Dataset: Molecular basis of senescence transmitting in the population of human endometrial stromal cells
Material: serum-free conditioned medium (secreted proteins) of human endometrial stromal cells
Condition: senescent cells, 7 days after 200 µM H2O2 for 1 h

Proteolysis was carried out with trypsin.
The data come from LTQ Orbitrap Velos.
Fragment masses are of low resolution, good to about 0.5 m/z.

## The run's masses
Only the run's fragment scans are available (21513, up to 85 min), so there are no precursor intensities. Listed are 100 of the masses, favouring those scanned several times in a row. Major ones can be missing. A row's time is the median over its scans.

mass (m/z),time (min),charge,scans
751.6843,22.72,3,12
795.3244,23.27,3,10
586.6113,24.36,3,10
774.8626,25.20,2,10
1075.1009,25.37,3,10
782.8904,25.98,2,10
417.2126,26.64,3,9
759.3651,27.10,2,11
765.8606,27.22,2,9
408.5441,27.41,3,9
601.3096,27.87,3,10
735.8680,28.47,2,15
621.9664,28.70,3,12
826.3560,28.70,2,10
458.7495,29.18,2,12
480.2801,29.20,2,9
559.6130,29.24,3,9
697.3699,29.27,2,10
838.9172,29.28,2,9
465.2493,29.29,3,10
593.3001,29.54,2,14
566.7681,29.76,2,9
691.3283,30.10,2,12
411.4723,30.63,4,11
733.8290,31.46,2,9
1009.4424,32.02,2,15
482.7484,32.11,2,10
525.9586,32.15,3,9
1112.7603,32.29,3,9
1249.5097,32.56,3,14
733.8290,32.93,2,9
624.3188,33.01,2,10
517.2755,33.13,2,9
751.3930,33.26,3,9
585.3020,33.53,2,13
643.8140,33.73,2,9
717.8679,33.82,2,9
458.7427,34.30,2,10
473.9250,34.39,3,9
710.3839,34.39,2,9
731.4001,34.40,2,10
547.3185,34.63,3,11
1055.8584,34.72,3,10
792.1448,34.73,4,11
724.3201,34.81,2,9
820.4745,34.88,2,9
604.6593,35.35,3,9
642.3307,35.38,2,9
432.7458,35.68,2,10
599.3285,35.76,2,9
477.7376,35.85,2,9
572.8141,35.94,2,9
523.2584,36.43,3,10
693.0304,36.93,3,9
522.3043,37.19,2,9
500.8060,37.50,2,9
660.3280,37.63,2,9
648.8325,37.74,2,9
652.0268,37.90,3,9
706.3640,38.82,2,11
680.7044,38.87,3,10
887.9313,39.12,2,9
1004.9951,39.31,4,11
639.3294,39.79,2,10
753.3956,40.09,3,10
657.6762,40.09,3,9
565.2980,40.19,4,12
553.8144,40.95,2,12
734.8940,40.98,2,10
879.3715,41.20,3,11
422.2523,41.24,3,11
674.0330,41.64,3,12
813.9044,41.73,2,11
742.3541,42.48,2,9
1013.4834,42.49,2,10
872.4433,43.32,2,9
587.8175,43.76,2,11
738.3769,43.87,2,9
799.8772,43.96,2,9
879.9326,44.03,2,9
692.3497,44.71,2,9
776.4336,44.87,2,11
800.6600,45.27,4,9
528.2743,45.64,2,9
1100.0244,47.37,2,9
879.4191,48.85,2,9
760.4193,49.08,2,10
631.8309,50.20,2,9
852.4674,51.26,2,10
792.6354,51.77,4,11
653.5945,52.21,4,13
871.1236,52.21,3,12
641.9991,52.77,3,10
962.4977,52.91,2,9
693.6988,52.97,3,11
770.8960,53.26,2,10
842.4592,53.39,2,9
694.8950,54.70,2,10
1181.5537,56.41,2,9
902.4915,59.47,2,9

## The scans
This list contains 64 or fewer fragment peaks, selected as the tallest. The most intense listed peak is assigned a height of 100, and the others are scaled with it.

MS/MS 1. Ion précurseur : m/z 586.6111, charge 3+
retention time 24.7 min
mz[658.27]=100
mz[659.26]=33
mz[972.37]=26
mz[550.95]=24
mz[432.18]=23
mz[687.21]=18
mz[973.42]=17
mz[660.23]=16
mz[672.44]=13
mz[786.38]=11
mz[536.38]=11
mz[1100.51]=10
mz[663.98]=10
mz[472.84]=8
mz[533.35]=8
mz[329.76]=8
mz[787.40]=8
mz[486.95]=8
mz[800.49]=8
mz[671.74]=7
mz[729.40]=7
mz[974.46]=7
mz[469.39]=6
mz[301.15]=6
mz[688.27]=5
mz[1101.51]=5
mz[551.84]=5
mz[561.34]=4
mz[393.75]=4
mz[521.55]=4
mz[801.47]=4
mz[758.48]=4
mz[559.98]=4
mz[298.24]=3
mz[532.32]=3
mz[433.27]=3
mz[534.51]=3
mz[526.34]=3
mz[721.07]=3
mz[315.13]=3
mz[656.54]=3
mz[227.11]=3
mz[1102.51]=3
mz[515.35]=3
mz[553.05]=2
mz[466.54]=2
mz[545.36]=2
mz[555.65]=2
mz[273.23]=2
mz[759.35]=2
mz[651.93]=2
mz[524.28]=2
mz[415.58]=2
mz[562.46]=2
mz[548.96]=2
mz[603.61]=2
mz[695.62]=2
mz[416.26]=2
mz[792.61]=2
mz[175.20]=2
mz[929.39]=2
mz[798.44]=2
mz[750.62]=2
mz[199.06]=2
Candidates, best first:
#1 YHDRDVWKPEPC[Carbamidomethyl]R (prob. 99%)
From: Collagen alpha-1(I) chain (COL1A1, P02452)
Peak assignments: {"y5+": 658.27, "y5+ M+1": 659.26, "b7+ or y7+": 972.37, "b8++": 550.95, "y3+": 432.18, "b5+": 687.21, "y6+ or b6+": 786.38, "y8++": 536.38, "b8+": 1100.51, "b10++": 663.98, "y10++": 671.74, "y11++": 729.40, "b2+": 301.15, "b5+ M+1": 688.27, "b8+ M+1": 1101.51, "y4+": 561.34, "y3+ M+1": 433.27, "y4+ M+1": 562.46, "b3+": 416.26}

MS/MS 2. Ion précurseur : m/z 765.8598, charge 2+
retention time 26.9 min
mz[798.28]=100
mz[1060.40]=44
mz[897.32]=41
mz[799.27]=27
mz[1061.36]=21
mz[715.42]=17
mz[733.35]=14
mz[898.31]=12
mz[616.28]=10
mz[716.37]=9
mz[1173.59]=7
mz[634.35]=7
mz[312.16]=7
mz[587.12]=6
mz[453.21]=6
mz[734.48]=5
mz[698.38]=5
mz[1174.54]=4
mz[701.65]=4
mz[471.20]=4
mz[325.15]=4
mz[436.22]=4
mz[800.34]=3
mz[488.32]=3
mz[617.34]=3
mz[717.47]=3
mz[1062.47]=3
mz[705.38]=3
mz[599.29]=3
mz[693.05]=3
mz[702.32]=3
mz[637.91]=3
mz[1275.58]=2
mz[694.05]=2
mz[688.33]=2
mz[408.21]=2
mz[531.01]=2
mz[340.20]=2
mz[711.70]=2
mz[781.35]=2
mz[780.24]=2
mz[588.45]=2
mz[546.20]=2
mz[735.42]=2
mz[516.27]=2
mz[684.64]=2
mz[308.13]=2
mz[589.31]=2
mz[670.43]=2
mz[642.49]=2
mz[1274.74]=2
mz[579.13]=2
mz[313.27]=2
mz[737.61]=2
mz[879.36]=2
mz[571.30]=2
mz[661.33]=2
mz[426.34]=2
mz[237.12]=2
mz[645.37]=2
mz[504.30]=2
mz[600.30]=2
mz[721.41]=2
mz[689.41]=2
Candidates, best first:
#1 GAQTLYVPNC[Carbamidomethyl]DHR (prob. 99%)
From: Insulin-like growth factor-binding protein 6 (IGFBP6, P24592)
Peak assignments: {"y6+": 798.28, "y8+": 1060.40, "y7+": 897.32, "y6+ M+1": 799.27, "y8+ M+1": 1061.36, "b7-H2O+": 715.42, "b7+": 733.35, "y7+ M+1": 898.31, "b6-H2O+": 616.28, "y9+": 1173.59, "b6+": 634.35, "y2+": 312.16, "y4+": 587.12, "b5-H2O+": 453.21, "b7+ M+1": 734.48, "y9+ M+1": 1174.54, "b5+": 471.20, "a7+": 705.38, "y10++": 637.91, "b4-H2O+": 340.20, "y6-NH3+": 781.35, "y6-H2O+": 780.24, "y7-H2O+": 879.36}

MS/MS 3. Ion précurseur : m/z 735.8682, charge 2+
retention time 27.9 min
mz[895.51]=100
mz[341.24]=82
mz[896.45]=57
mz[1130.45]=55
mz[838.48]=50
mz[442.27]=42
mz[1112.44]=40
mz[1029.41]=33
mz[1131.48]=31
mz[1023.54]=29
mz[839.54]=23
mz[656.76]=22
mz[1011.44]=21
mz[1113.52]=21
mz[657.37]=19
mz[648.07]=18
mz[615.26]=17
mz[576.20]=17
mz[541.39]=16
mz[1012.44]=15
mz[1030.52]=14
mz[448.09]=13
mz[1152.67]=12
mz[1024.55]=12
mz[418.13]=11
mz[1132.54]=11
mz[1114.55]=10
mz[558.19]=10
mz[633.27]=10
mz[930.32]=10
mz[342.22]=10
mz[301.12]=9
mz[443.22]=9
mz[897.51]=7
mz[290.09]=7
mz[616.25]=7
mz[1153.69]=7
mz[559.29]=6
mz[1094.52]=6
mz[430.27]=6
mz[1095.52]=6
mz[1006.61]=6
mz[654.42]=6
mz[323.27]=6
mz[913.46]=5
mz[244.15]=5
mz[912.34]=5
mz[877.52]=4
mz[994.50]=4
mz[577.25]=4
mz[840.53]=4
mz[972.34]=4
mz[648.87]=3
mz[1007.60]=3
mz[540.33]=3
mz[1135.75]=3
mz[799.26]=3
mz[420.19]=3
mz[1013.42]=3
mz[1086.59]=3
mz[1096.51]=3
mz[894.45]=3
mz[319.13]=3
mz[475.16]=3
Candidates, best first:
#1 GTC[Carbamidomethyl]EQGPSIVTPPK (prob. 99%)
From: Insulin-like growth factor-binding protein 7 (IGFBP7, Q16270)
Peak assignments: {"y9+": 895.51, "y3+": 341.24, "y9+ M+1": 896.45, "b11+": 1130.45, "y8+": 838.48, "y4+": 442.27, "b11-H2O+": 1112.44, "b10+": 1029.41, "b11+ M+1": 1131.48, "y10+": 1023.54, "y8+ M+1": 839.54, "y12++": 656.76, "b10-H2O+": 1011.44, "b6-H2O+": 615.26, "b5+": 576.20, "y5+": 541.39, "b10+ M+1": 1030.52, "b4+": 448.09, "y11+": 1152.67, "y10+ M+1": 1024.55, "b5-H2O+": 558.19, "b6+": 633.27, "b9+": 930.32, "b3-H2O+": 301.12, "y4+ M+1": 443.22, "y11+ M+1": 1153.69, "b4-H2O+": 430.27, "y10-NH3+": 1006.61, "y6+": 654.42, "y3-H2O+": 323.27, "b9-NH3+": 913.46, "y2+": 244.15, "b9-H2O+": 912.34, "y9-H2O+": 877.52, "b5+ M+1": 577.25, "y10-NH3+ M+1": 1007.60, "b8-H2O+": 799.26, "a4+": 420.19, "b3+": 319.13}

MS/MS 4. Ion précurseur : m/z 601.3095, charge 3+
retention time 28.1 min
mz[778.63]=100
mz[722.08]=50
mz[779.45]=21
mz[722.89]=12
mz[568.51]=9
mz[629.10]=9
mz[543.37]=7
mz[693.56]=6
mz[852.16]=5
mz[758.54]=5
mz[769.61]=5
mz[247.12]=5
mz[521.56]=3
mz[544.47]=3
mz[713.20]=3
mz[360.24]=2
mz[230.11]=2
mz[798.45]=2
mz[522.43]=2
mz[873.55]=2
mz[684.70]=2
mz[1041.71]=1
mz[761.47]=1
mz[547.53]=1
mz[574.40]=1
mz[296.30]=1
Candidates, best first:
#1 VM[Oxidation]LGETNPADSKPGTIR (prob. 99%)
From: Isoform 3 of Nucleoside diphosphate kinase B (NME2, P22392-2) (or a close relative)
Peak assignments: {"y15++": 778.63, "y14++": 722.08, "y16+++": 568.51, "y12++": 629.10, "y5+": 543.37, "y13++": 693.56, "y16++": 852.16, "y7+": 758.54, "y15-H2O++": 769.61, "b2+": 247.12, "y10++": 521.56, "y5+ M+1": 544.47, "b3+": 360.24, "b2-NH3+": 230.11, "y8+": 873.55, "y10+": 1041.71, "b7+": 761.47}

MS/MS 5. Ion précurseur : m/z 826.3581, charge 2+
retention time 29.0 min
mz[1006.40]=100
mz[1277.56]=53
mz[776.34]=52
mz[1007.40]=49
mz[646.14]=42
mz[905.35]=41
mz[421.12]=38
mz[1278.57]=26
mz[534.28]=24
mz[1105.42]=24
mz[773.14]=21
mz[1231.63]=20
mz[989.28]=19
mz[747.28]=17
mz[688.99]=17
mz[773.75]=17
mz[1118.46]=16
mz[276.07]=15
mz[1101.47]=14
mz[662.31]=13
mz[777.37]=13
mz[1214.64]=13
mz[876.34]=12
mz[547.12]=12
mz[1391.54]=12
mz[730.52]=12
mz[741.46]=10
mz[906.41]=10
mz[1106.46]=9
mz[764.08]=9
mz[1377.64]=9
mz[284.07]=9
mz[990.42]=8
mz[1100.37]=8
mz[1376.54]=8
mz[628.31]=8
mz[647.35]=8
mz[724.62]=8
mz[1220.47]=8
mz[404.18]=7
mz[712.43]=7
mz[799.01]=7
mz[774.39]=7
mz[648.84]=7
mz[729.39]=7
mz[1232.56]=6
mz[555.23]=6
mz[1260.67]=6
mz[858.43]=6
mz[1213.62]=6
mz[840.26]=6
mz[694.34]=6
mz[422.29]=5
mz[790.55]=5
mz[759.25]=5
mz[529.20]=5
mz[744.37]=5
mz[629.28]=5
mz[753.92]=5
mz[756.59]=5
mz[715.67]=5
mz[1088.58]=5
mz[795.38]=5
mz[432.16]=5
Candidates, best first:
#1 DC[Carbamidomethyl]VGDVTENQIC[Carbamidomethyl]NK (prob. 99%)
From: Thrombospondin-1 (THBS1, P07996)
Peak assignments: {"y8+": 1006.40, "y11+": 1277.56, "y6+": 776.34, "y8+ M+1": 1007.40, "b6+": 646.14, "y7+": 905.35, "y3+": 421.12, "y11+ M+1": 1278.57, "y4+": 534.28, "y9+": 1105.42, "b11+": 1231.63, "b7+": 747.28, "y12++": 688.99, "b10+": 1118.46, "b2+": 276.07, "b10-NH3+": 1101.47, "y5+": 662.31, "y6+ M+1": 777.37, "b8+": 876.34, "b5+": 547.12, "b12+": 1391.54, "y7+ M+1": 906.41, "y9+ M+1": 1106.46, "y12+ M+1": 1377.64, "b10-H2O+": 1100.37, "y12+": 1376.54, "b6-H2O+": 628.31, "y10+": 1220.47, "b7-H2O+": 729.39, "b11+ M+1": 1232.56, "y11-NH3+": 1260.67, "b8-H2O+": 858.43, "b11-H2O+": 1213.62, "y3+ M+1": 422.29, "y6-NH3+": 759.25, "b5-H2O+": 529.20, "y9-NH3+": 1088.58, "b4+": 432.16}

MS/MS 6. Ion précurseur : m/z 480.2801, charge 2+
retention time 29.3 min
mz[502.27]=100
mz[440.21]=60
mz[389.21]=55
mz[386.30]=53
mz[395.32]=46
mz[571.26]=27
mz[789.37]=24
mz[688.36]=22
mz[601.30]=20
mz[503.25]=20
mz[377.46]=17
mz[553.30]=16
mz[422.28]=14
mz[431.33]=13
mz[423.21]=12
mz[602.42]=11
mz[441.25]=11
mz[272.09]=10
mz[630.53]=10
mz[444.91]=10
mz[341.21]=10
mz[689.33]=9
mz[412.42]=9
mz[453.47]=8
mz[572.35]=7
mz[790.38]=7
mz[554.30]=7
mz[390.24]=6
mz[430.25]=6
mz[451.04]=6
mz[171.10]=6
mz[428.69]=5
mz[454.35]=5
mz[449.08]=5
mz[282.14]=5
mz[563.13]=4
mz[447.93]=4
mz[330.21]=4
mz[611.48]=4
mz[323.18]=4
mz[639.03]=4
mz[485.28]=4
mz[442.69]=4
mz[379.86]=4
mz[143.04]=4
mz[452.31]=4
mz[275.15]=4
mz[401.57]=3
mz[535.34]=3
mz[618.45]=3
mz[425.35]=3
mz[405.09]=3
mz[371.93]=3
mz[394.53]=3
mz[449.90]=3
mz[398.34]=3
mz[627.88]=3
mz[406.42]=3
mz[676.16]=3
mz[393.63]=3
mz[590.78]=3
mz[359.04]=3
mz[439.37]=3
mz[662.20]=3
Candidates, best first:
#1 GLTSVINQK (prob. 99%)
From: L-lactate dehydrogenase B chain (LDHB, P07195)
Peak assignments: {"y4+": 502.27, "b5-H2O+": 440.21, "y3+": 389.21, "y7-H2O++": 386.30, "y7++": 395.32, "b6+": 571.26, "y7+": 789.37, "y6+": 688.36, "y5+": 601.30, "y4+ M+1": 503.25, "b6-H2O+": 553.30, "y5+ M+1": 602.42, "b5-H2O+ M+1": 441.25, "b3+": 272.09, "b4-H2O+": 341.21, "y6+ M+1": 689.33, "b6+ M+1": 572.35, "y7+ M+1": 790.38, "b6-H2O+ M+1": 554.30, "y3+ M+1": 390.24, "a5+": 430.25, "b2+": 171.10, "y4-NH3+": 485.28, "a2+": 143.04, "y2+": 275.15, "b4+": 359.04}

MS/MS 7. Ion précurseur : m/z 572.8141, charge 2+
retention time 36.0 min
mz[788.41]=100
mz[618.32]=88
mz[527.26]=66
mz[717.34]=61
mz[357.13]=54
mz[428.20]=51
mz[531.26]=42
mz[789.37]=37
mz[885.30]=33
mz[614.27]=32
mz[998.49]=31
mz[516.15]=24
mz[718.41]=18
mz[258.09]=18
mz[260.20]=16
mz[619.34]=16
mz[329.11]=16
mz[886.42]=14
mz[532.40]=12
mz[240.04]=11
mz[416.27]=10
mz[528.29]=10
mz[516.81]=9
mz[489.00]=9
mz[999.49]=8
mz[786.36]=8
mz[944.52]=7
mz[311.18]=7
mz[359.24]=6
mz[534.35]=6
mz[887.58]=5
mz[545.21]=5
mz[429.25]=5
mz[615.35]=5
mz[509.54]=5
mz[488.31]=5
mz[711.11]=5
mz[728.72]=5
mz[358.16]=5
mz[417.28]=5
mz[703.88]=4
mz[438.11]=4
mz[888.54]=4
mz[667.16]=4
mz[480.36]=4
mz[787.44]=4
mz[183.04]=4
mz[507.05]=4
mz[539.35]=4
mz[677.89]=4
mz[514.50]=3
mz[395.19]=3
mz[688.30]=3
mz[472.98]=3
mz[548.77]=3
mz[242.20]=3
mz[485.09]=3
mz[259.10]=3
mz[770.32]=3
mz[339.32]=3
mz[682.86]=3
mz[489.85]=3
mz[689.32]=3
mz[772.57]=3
Candidates, best first:
#1 [Acetyl]-ASGVAVSDGVIK (prob. 99%)
From: Cofilin-1 (CFL1, P23528)
Peak assignments: {"y8+": 788.41, "y6+": 618.32, "b6+": 527.26, "y7+": 717.34, "b4+": 357.13, "b5+": 428.20, "y5+": 531.26, "y8+ M+1": 789.37, "b10+": 885.30, "b7+": 614.27, "b11+": 998.49, "y11++": 516.15, "y7+ M+1": 718.41, "b3+": 258.09, "y2+": 260.20, "y6+ M+1": 619.34, "a4+": 329.11, "b10+ M+1": 886.42, "y5+ M+1": 532.40, "b3-H2O+": 240.04, "y4+": 416.27, "b6+ M+1": 528.29, "b11+ M+1": 999.49, "b9+": 786.36, "y10+": 944.52, "y3+": 359.24, "b5+ M+1": 429.25, "b7+ M+1": 615.35, "b4+ M+1": 358.16, "b9+ M+1": 787.44, "b2-H2O+": 183.04, "y2-H2O+": 242.20, "y8-H2O+": 770.32}

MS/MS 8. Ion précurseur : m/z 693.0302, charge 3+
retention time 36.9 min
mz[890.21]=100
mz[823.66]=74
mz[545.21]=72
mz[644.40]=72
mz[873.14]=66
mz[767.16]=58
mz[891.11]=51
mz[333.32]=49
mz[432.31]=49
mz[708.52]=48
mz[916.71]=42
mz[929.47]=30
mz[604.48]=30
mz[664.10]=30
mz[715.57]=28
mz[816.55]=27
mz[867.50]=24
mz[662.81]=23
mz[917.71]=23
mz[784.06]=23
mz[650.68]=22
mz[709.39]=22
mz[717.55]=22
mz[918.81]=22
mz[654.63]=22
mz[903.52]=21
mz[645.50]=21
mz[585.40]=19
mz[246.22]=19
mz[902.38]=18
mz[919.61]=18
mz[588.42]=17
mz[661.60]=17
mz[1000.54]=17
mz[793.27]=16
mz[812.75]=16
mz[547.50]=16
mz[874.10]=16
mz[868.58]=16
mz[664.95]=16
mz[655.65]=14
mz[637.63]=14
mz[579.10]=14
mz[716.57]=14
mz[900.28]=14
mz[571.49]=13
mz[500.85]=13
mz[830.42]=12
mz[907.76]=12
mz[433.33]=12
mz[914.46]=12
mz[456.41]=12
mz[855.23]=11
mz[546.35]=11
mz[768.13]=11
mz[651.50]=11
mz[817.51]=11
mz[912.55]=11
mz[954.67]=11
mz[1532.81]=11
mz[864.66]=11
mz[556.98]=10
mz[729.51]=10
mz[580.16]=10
Candidates, best first:
#1 IEVNESGTVASSSTAVIVSAR (prob. 99%)
From: Plasminogen activator inhibitor 1 (SERPINE1, P05121)
Peak assignments: {"b17++": 823.66, "y5+": 545.21, "y6+": 644.40, "b18++": 873.14, "b16++": 767.16, "y3+": 333.32, "y4+": 432.31, "b15-H2O++": 708.52, "b19++": 916.71, "b9+": 929.47, "y7+": 715.57, "y8+": 816.55, "b15++": 717.55, "y9+": 903.52, "y6+ M+1": 645.50, "b5+": 585.40, "y2+": 246.22, "b10+": 1000.54, "b12-H2O++": 579.10, "y7+ M+1": 716.57, "b10++": 500.85, "b8+": 830.42, "b19-H2O++": 907.76, "y4+ M+1": 433.33, "b4+": 456.41, "y5+ M+1": 546.35, "y8+ M+1": 817.51, "b9-NH3+": 912.55, "b16+": 1532.81, "b7+": 729.51}

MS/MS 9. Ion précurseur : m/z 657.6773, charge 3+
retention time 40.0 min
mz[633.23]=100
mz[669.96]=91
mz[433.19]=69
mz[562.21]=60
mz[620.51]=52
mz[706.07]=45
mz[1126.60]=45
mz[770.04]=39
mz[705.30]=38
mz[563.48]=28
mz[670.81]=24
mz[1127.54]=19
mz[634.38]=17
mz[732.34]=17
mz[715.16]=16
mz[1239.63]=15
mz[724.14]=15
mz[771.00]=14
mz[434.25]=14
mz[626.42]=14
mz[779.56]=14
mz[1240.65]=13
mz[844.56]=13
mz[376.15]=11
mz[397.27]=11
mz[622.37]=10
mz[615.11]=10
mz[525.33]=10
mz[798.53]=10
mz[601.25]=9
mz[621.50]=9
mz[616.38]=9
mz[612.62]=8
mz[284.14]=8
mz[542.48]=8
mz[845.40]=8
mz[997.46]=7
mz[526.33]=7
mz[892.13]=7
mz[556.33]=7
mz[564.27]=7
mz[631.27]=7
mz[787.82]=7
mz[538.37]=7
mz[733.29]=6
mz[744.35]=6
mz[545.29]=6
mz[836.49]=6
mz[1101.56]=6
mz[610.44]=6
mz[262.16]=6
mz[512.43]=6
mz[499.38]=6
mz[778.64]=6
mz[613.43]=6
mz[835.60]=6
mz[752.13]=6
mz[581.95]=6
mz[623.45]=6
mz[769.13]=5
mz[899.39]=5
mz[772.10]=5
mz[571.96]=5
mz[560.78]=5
Candidates, best first:
#1 AVILQGSNDVELVAEGNSR (prob. 99%)
From: Collagen alpha-2(I) chain (COL1A2, P08123)
Peak assignments: {"y6+": 633.23, "b13++": 669.96, "y4+": 433.19, "y5+": 562.21, "b12++": 620.51, "b11+": 1126.60, "b15++": 770.04, "b14++": 705.30, "b11+ M+1": 1127.54, "y6+ M+1": 634.38, "y7+": 732.34, "b12+": 1239.63, "y14++": 724.14, "y4+ M+1": 434.25, "b12+ M+1": 1240.65, "y16++": 844.56, "y3+": 376.15, "b4+": 397.27, "b5+": 525.33, "b16++": 798.53, "b3+": 284.14, "b10+": 997.46, "y15++": 787.82, "y7+ M+1": 733.29, "y5-NH3+": 545.29, "y2+": 262.16, "b10++": 499.38}

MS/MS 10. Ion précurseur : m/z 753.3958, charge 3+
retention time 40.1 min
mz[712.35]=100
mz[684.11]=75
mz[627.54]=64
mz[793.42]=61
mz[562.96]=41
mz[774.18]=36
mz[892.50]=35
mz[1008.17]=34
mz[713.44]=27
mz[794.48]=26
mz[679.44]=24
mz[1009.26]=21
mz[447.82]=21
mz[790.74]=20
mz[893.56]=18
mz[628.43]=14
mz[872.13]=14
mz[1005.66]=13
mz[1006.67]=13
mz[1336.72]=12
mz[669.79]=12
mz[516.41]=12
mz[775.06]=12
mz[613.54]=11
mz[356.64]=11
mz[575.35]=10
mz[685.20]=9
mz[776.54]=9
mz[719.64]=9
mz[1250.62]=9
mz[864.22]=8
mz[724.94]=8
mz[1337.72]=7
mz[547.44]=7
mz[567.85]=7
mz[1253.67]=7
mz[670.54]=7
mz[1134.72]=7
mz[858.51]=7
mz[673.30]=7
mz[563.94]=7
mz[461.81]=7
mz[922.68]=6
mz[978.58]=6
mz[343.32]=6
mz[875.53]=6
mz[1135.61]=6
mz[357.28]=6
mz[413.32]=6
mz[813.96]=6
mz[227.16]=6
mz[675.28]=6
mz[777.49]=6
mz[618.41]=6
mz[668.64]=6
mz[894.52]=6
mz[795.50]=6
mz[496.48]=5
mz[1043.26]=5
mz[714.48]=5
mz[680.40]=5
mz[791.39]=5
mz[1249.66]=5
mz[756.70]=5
Candidates, best first:
#1 SRPSFHPLSDELVNYVNKR (prob. 99%)
From: Cathepsin B (CTSB, P07858)
Peak assignments: {"b6+": 712.35, "b12++": 684.11, "b11++": 627.54, "y6+": 793.42, "b10++": 562.96, "y13++": 774.18, "y7+": 892.50, "y17++": 1008.17, "b6+ M+1": 713.44, "y6+ M+1": 794.48, "y5+": 679.44, "b14++": 790.74, "y7+ M+1": 893.56, "b15++": 872.13, "y8+": 1005.66, "y11+": 1336.72, "y4+": 516.41, "b6++": 356.64, "b5+": 575.35, "y11+ M+1": 1337.72, "y9++": 567.85, "b11+": 1253.67, "y9+": 1134.72, "b8++": 461.81, "b17++": 978.58, "y7-NH3+": 875.53, "y9+ M+1": 1135.61, "b2-NH3+": 227.16, "b11-H2O++": 618.41, "y5+ M+1": 680.40, "b7-H2O+": 791.39, "y10+": 1249.66}

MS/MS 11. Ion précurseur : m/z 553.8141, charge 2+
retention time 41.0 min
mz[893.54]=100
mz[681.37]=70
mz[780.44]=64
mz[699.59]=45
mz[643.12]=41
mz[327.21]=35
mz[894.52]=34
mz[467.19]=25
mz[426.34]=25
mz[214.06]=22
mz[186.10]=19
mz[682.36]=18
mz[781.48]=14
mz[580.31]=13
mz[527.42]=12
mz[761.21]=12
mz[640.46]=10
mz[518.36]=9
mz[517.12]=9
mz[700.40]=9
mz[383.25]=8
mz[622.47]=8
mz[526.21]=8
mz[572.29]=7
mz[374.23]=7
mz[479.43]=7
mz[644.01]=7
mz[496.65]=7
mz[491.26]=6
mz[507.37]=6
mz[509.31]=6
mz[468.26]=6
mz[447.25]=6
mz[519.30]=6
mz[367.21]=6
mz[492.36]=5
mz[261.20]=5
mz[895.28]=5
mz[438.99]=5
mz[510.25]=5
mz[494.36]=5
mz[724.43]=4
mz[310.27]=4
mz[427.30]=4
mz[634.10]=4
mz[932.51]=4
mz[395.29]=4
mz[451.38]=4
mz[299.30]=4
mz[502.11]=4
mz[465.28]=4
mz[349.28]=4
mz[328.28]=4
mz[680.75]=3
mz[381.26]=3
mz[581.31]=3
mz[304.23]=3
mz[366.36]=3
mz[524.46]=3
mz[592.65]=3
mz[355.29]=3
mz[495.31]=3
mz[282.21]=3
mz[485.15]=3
Candidates, best first:
#1 NVLVTLYER (prob. 99%)
From: SPARC (SPARC, P09486)
Peak assignments: {"y7+": 893.54, "y5+": 681.37, "y6+": 780.44, "b3+": 327.21, "y7+ M+1": 894.52, "y3+": 467.19, "b4+": 426.34, "b2+": 214.06, "a2+": 186.10, "y5+ M+1": 682.36, "y6+ M+1": 781.48, "y4+": 580.31, "b5+": 527.42, "b6+": 640.46, "b6-H2O+": 622.47, "b5-H2O+": 509.31, "y3+ M+1": 468.26, "y7++": 447.25, "b3-NH3+": 310.27, "b4+ M+1": 427.30, "b8+": 932.51, "a3+": 299.30, "y4+ M+1": 581.31, "y2+": 304.23}

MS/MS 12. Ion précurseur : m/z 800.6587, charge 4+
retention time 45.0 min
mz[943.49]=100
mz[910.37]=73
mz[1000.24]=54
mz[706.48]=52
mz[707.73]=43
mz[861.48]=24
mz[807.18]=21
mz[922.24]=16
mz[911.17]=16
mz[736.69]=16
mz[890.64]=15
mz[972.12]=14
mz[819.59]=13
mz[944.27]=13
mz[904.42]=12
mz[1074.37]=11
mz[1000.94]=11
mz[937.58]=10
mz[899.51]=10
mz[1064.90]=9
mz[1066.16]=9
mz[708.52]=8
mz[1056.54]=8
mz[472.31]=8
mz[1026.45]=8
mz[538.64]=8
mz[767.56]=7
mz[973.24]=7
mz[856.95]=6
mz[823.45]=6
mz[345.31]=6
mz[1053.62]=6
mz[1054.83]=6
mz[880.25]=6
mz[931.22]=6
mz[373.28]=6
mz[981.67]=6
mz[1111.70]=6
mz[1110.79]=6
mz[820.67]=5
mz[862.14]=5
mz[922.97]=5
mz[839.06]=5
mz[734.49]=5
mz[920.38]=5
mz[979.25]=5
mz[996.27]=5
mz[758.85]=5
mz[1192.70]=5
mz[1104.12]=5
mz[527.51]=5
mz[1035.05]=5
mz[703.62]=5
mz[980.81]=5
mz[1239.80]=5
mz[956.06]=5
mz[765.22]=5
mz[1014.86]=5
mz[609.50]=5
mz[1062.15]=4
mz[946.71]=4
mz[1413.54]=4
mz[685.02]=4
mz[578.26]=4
Candidates, best first:
#1 TTGIVM[Oxidation]DSGDGVTHTVPIYEGYALPHAILR (prob. 99%)
From: Actin, cytoplasmic 2 (ACTG1, P63261) (or a close relative)
Peak assignments: {"y26+++": 943.49, "y25+++ or b26+++": 910.37, "y28+++": 1000.24, "y6+": 706.48, "y24+++": 861.48, "y14++": 807.18, "y20+++": 736.69, "y8+": 890.64, "b19-H2O++": 972.12, "y7+": 819.59, "b21++": 1074.37, "b18++": 899.51, "b5+ or y4+": 472.31, "y18++": 1026.45, "y9+": 1053.62, "b4+": 373.28, "y10+": 1110.79, "y7+ M+1": 820.67, "b7+": 734.49, "y20++": 1104.12, "y9++": 527.51, "y11+": 1239.80, "y5+": 609.50}

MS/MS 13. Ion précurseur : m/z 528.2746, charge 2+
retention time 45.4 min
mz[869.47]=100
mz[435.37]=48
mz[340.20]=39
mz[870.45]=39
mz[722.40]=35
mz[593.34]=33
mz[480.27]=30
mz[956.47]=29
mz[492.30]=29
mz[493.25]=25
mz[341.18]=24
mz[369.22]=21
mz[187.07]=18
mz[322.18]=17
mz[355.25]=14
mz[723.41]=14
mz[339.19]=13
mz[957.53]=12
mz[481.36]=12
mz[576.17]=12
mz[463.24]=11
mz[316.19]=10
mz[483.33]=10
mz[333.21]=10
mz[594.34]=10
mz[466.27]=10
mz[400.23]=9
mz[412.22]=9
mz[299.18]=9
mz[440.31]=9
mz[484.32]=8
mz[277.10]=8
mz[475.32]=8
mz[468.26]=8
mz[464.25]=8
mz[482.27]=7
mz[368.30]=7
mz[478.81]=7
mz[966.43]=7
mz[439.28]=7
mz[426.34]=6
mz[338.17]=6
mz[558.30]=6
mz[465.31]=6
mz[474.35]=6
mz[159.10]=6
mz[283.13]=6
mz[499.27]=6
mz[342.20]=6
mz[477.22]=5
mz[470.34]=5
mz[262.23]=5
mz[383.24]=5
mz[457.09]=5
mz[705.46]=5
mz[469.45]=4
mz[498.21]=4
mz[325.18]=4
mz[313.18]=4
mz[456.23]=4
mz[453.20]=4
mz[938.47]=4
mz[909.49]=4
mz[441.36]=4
Candidates, best first:
#1 VSFELFADK (prob. 99%)
From: Peptidyl-prolyl cis-trans isomerase A (PPIA, P62937)
Peak assignments: {"y7+": 869.47, "y7++": 435.37, "y7+ M+1": 870.45, "y6+": 722.40, "y5+": 593.34, "y4+": 480.27, "y8+": 956.47, "b2+": 187.07, "b6+": 723.41, "y8+ M+1": 957.53, "y4+ M+1": 481.36, "b4+": 463.24, "b3-H2O+ or y3-NH3+": 316.19, "y3+": 333.21, "y5+ M+1": 594.34, "y8++": 478.81, "b5-H2O+": 558.30, "a2+": 159.10, "y2+": 262.23, "y8-H2O+": 938.47, "b8+": 909.49}

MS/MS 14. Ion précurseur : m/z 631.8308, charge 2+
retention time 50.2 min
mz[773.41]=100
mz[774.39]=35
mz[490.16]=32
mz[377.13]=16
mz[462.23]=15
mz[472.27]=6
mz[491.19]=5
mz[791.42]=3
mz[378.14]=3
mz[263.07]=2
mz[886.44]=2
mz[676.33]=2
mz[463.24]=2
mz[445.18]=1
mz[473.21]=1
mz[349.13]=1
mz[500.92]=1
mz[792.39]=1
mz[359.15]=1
Candidates, best first:
#1 DFNIPGFPTVR (prob. 99%)
From: Sulfhydryl oxidase 1 (QSOX1, O00391)
Peak assignments: {"y7+": 773.41, "y7+ M+1": 774.39, "b4+": 490.16, "b3+": 377.13, "a4+": 462.23, "b4+ M+1": 491.19, "b7+": 791.42, "b3+ M+1": 378.14, "b2+": 263.07, "y8+": 886.44, "a3+": 349.13, "b7+ M+1": 792.39, "b3-H2O+": 359.15}

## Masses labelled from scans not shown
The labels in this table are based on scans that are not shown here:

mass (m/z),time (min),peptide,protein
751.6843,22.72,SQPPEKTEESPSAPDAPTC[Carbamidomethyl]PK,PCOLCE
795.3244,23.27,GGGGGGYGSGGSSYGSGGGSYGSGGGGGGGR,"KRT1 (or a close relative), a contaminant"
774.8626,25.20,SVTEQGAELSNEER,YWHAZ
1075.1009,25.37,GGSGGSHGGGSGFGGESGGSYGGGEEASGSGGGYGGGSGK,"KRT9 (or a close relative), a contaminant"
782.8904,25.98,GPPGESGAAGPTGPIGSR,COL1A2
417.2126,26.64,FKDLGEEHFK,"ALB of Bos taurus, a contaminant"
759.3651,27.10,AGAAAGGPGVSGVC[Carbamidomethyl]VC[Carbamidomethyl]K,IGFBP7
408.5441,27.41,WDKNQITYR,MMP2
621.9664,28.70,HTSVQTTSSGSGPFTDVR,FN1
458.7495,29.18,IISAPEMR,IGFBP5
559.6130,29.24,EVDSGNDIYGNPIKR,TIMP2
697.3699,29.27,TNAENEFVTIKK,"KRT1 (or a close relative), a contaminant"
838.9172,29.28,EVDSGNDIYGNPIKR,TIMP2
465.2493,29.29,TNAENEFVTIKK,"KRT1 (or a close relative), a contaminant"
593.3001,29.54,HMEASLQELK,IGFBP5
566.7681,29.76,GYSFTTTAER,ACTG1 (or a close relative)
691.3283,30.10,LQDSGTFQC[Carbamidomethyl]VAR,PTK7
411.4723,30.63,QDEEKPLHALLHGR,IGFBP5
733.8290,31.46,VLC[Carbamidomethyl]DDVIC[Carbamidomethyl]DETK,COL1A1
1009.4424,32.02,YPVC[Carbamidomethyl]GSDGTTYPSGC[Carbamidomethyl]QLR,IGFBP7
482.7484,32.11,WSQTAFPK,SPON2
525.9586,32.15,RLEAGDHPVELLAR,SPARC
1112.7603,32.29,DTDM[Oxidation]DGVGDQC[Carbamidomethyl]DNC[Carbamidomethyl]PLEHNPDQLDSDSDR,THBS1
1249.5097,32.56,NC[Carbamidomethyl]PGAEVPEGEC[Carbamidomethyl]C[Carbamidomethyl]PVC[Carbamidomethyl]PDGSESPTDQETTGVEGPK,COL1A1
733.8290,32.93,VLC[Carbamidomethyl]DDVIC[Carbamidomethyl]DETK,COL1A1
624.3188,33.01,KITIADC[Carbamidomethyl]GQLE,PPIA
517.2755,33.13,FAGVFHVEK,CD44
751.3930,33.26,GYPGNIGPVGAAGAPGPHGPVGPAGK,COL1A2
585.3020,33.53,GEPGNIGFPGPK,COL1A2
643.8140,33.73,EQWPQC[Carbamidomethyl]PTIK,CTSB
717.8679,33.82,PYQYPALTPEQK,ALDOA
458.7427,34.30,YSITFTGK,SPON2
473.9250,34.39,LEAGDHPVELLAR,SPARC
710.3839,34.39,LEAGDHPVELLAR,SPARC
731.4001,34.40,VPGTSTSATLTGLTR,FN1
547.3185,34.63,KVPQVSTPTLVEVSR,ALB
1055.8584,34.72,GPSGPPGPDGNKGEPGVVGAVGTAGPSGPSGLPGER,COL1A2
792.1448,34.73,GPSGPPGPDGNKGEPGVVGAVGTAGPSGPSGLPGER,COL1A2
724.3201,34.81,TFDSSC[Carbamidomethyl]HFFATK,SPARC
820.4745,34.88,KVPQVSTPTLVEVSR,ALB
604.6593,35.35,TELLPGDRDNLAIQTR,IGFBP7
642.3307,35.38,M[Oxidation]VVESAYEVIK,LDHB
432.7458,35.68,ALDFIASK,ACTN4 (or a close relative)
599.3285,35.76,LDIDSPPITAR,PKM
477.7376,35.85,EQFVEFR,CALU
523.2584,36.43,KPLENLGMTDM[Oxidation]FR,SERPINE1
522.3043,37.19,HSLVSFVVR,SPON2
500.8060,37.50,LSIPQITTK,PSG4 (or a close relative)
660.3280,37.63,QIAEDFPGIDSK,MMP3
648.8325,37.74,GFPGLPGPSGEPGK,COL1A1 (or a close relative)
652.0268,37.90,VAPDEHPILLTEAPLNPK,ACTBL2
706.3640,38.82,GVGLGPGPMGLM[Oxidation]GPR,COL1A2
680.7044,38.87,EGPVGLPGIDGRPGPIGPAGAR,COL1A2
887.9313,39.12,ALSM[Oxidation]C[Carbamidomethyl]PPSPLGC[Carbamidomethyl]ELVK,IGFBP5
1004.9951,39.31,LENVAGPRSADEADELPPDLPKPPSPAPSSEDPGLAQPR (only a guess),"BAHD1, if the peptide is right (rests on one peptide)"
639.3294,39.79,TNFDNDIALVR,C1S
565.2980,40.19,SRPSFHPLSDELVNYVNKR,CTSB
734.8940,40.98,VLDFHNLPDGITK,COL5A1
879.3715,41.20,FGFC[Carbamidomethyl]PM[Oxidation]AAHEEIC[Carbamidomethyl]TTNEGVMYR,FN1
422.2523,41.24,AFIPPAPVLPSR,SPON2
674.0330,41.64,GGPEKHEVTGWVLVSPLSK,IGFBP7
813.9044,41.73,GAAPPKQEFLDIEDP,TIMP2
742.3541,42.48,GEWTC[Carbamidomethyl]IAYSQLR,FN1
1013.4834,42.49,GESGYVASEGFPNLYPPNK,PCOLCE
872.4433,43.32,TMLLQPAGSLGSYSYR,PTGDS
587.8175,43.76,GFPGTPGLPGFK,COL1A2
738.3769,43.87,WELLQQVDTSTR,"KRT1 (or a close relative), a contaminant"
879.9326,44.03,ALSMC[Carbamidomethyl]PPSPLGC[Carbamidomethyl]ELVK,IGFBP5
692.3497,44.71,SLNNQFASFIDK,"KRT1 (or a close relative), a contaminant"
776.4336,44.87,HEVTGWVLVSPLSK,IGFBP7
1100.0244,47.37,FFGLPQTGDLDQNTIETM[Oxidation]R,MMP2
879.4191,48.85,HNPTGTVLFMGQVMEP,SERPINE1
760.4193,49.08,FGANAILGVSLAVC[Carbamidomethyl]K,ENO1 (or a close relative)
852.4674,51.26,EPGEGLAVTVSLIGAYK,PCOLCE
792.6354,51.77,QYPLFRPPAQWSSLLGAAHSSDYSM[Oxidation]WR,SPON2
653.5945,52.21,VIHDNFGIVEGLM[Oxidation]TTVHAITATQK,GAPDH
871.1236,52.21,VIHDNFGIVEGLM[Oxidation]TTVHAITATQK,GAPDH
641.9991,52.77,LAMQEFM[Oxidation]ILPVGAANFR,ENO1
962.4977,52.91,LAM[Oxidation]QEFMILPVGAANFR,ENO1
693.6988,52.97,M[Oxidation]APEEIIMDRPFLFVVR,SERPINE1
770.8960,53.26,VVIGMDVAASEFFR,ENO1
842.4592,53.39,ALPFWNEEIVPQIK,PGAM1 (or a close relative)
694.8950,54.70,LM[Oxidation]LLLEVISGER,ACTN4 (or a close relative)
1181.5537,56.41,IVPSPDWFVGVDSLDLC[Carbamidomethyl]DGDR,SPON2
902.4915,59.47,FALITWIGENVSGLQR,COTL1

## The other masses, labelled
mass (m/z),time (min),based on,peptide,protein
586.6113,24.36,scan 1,YHDRDVWKPEPC[Carbamidomethyl]R,COL1A1
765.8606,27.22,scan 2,GAQTLYVPNC[Carbamidomethyl]DHR,IGFBP6
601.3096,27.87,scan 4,VM[Oxidation]LGETNPADSKPGTIR,NME2 (or a close relative)
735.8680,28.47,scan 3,GTC[Carbamidomethyl]EQGPSIVTPPK,IGFBP7
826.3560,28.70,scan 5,DC[Carbamidomethyl]VGDVTENQIC[Carbamidomethyl]NK,THBS1
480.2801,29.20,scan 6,GLTSVINQK,LDHB
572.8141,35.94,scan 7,[Acetyl]-ASGVAVSDGVIK,CFL1
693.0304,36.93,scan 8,IEVNESGTVASSSTAVIVSAR,SERPINE1
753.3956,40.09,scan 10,SRPSFHPLSDELVNYVNKR,CTSB
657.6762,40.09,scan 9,AVILQGSNDVELVAEGNSR,COL1A2
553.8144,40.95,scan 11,NVLVTLYER,SPARC
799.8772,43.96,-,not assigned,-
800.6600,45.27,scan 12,TTGIVM[Oxidation]DSGDGVTHTVPIYEGYALPHAILR,ACTG1 (or a close relative)
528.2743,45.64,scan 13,VSFELFADK,PPIA
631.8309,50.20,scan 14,DFNIPGFPTVR,QSOX1

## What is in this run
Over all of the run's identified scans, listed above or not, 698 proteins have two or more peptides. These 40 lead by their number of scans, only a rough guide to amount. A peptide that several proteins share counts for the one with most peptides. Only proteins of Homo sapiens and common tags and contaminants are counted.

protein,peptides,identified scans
"Fibronectin (FN1, P02751)",82,519
"Collagen alpha-2(I) chain (COL1A2, P08123)",55,462
"Collagen alpha-1(I) chain (COL1A1, P02452)",62,427
"Plasminogen activator inhibitor 1 (SERPINE1, P05121)",23,307
"Alpha-actinin-4 (ACTN4, O43707)",58,287
"Insulin-like growth factor-binding protein 7 (IGFBP7, Q16270)",23,281
"72 kDa type IV collagenase (MMP2, P08253)",31,279
"Tenascin (TNC, P24821)",85,270
"Cathepsin B (CTSB, P07858)",20,268
"Keratin, type II cytoskeletal 1 (KRT1, P04264), a common contaminant",36,248
"SPARC (SPARC, P09486)",21,224
"Thrombospondin-1 (THBS1, P07996)",43,222
"Fibrillin-1 (FBN1, P35555)",93,212
"Basement membrane-specific heparan sulfate proteoglycan core protein (HSPG2, P98160)",73,209
"Vimentin (VIM, P08670)",39,202
"Alpha-enolase (ENO1, P06733)",25,202
"Collagen alpha-1(VI) chain (COL6A1, P12109)",40,199
"Keratin, type I cytoskeletal 10 (KRT10, P13645), a common contaminant",26,187
"Matrix-remodeling-associated protein 5 (MXRA5, Q9NR99)",52,186
"Laminin subunit gamma-1 (LAMC1, P11047)",62,181
"Phosphoglycerate kinase 1 (PGK1, P00558)",29,178
"Collagen alpha-3(VI) chain (COL6A3, P12111)",72,168
"Laminin subunit beta-1 (LAMB1, P07942)",56,165
"Collagen alpha-2(IV) chain (COL4A2, P08572)",33,165
"Actin, cytoplasmic 2 (ACTG1, P63261) (or a close relative)",17,163
"Spondin-2 (SPON2, Q9BUD6)",12,162
"Glypican-1 (GPC1, P35052)",25,161
"Procollagen C-endopeptidase enhancer 1 (PCOLCE, Q15113)",20,161
"Collagen alpha-2(V) chain (COL5A2, P05997)",35,158
"Insulin-like growth factor-binding protein 5 (IGFBP5, P24593)",20,156
"Glyceraldehyde-3-phosphate dehydrogenase (GAPDH, P04406)",14,151
"Latent-transforming growth factor beta-binding protein 2 (LTBP2, Q14767)",43,150
"Chitinase-3-like protein 1 (CHI3L1, P36222)",20,149
"Keratin, type I cytoskeletal 9 (KRT9, P35527), a common contaminant",23,148
"Alpha-actinin-1 (ACTN1, P12814)",34,147
"Glia-derived nexin (SERPINE2, P07093)",21,146
"Plastin-3 (PLS3, P13797)",38,143
"Chondroitin sulfate proteoglycan 4 (CSPG4, Q6UVK1)",57,140
"Alpha-2-macroglobulin (A2M, P01023)",51,138
"Vinculin (VCL, P18206)",45,131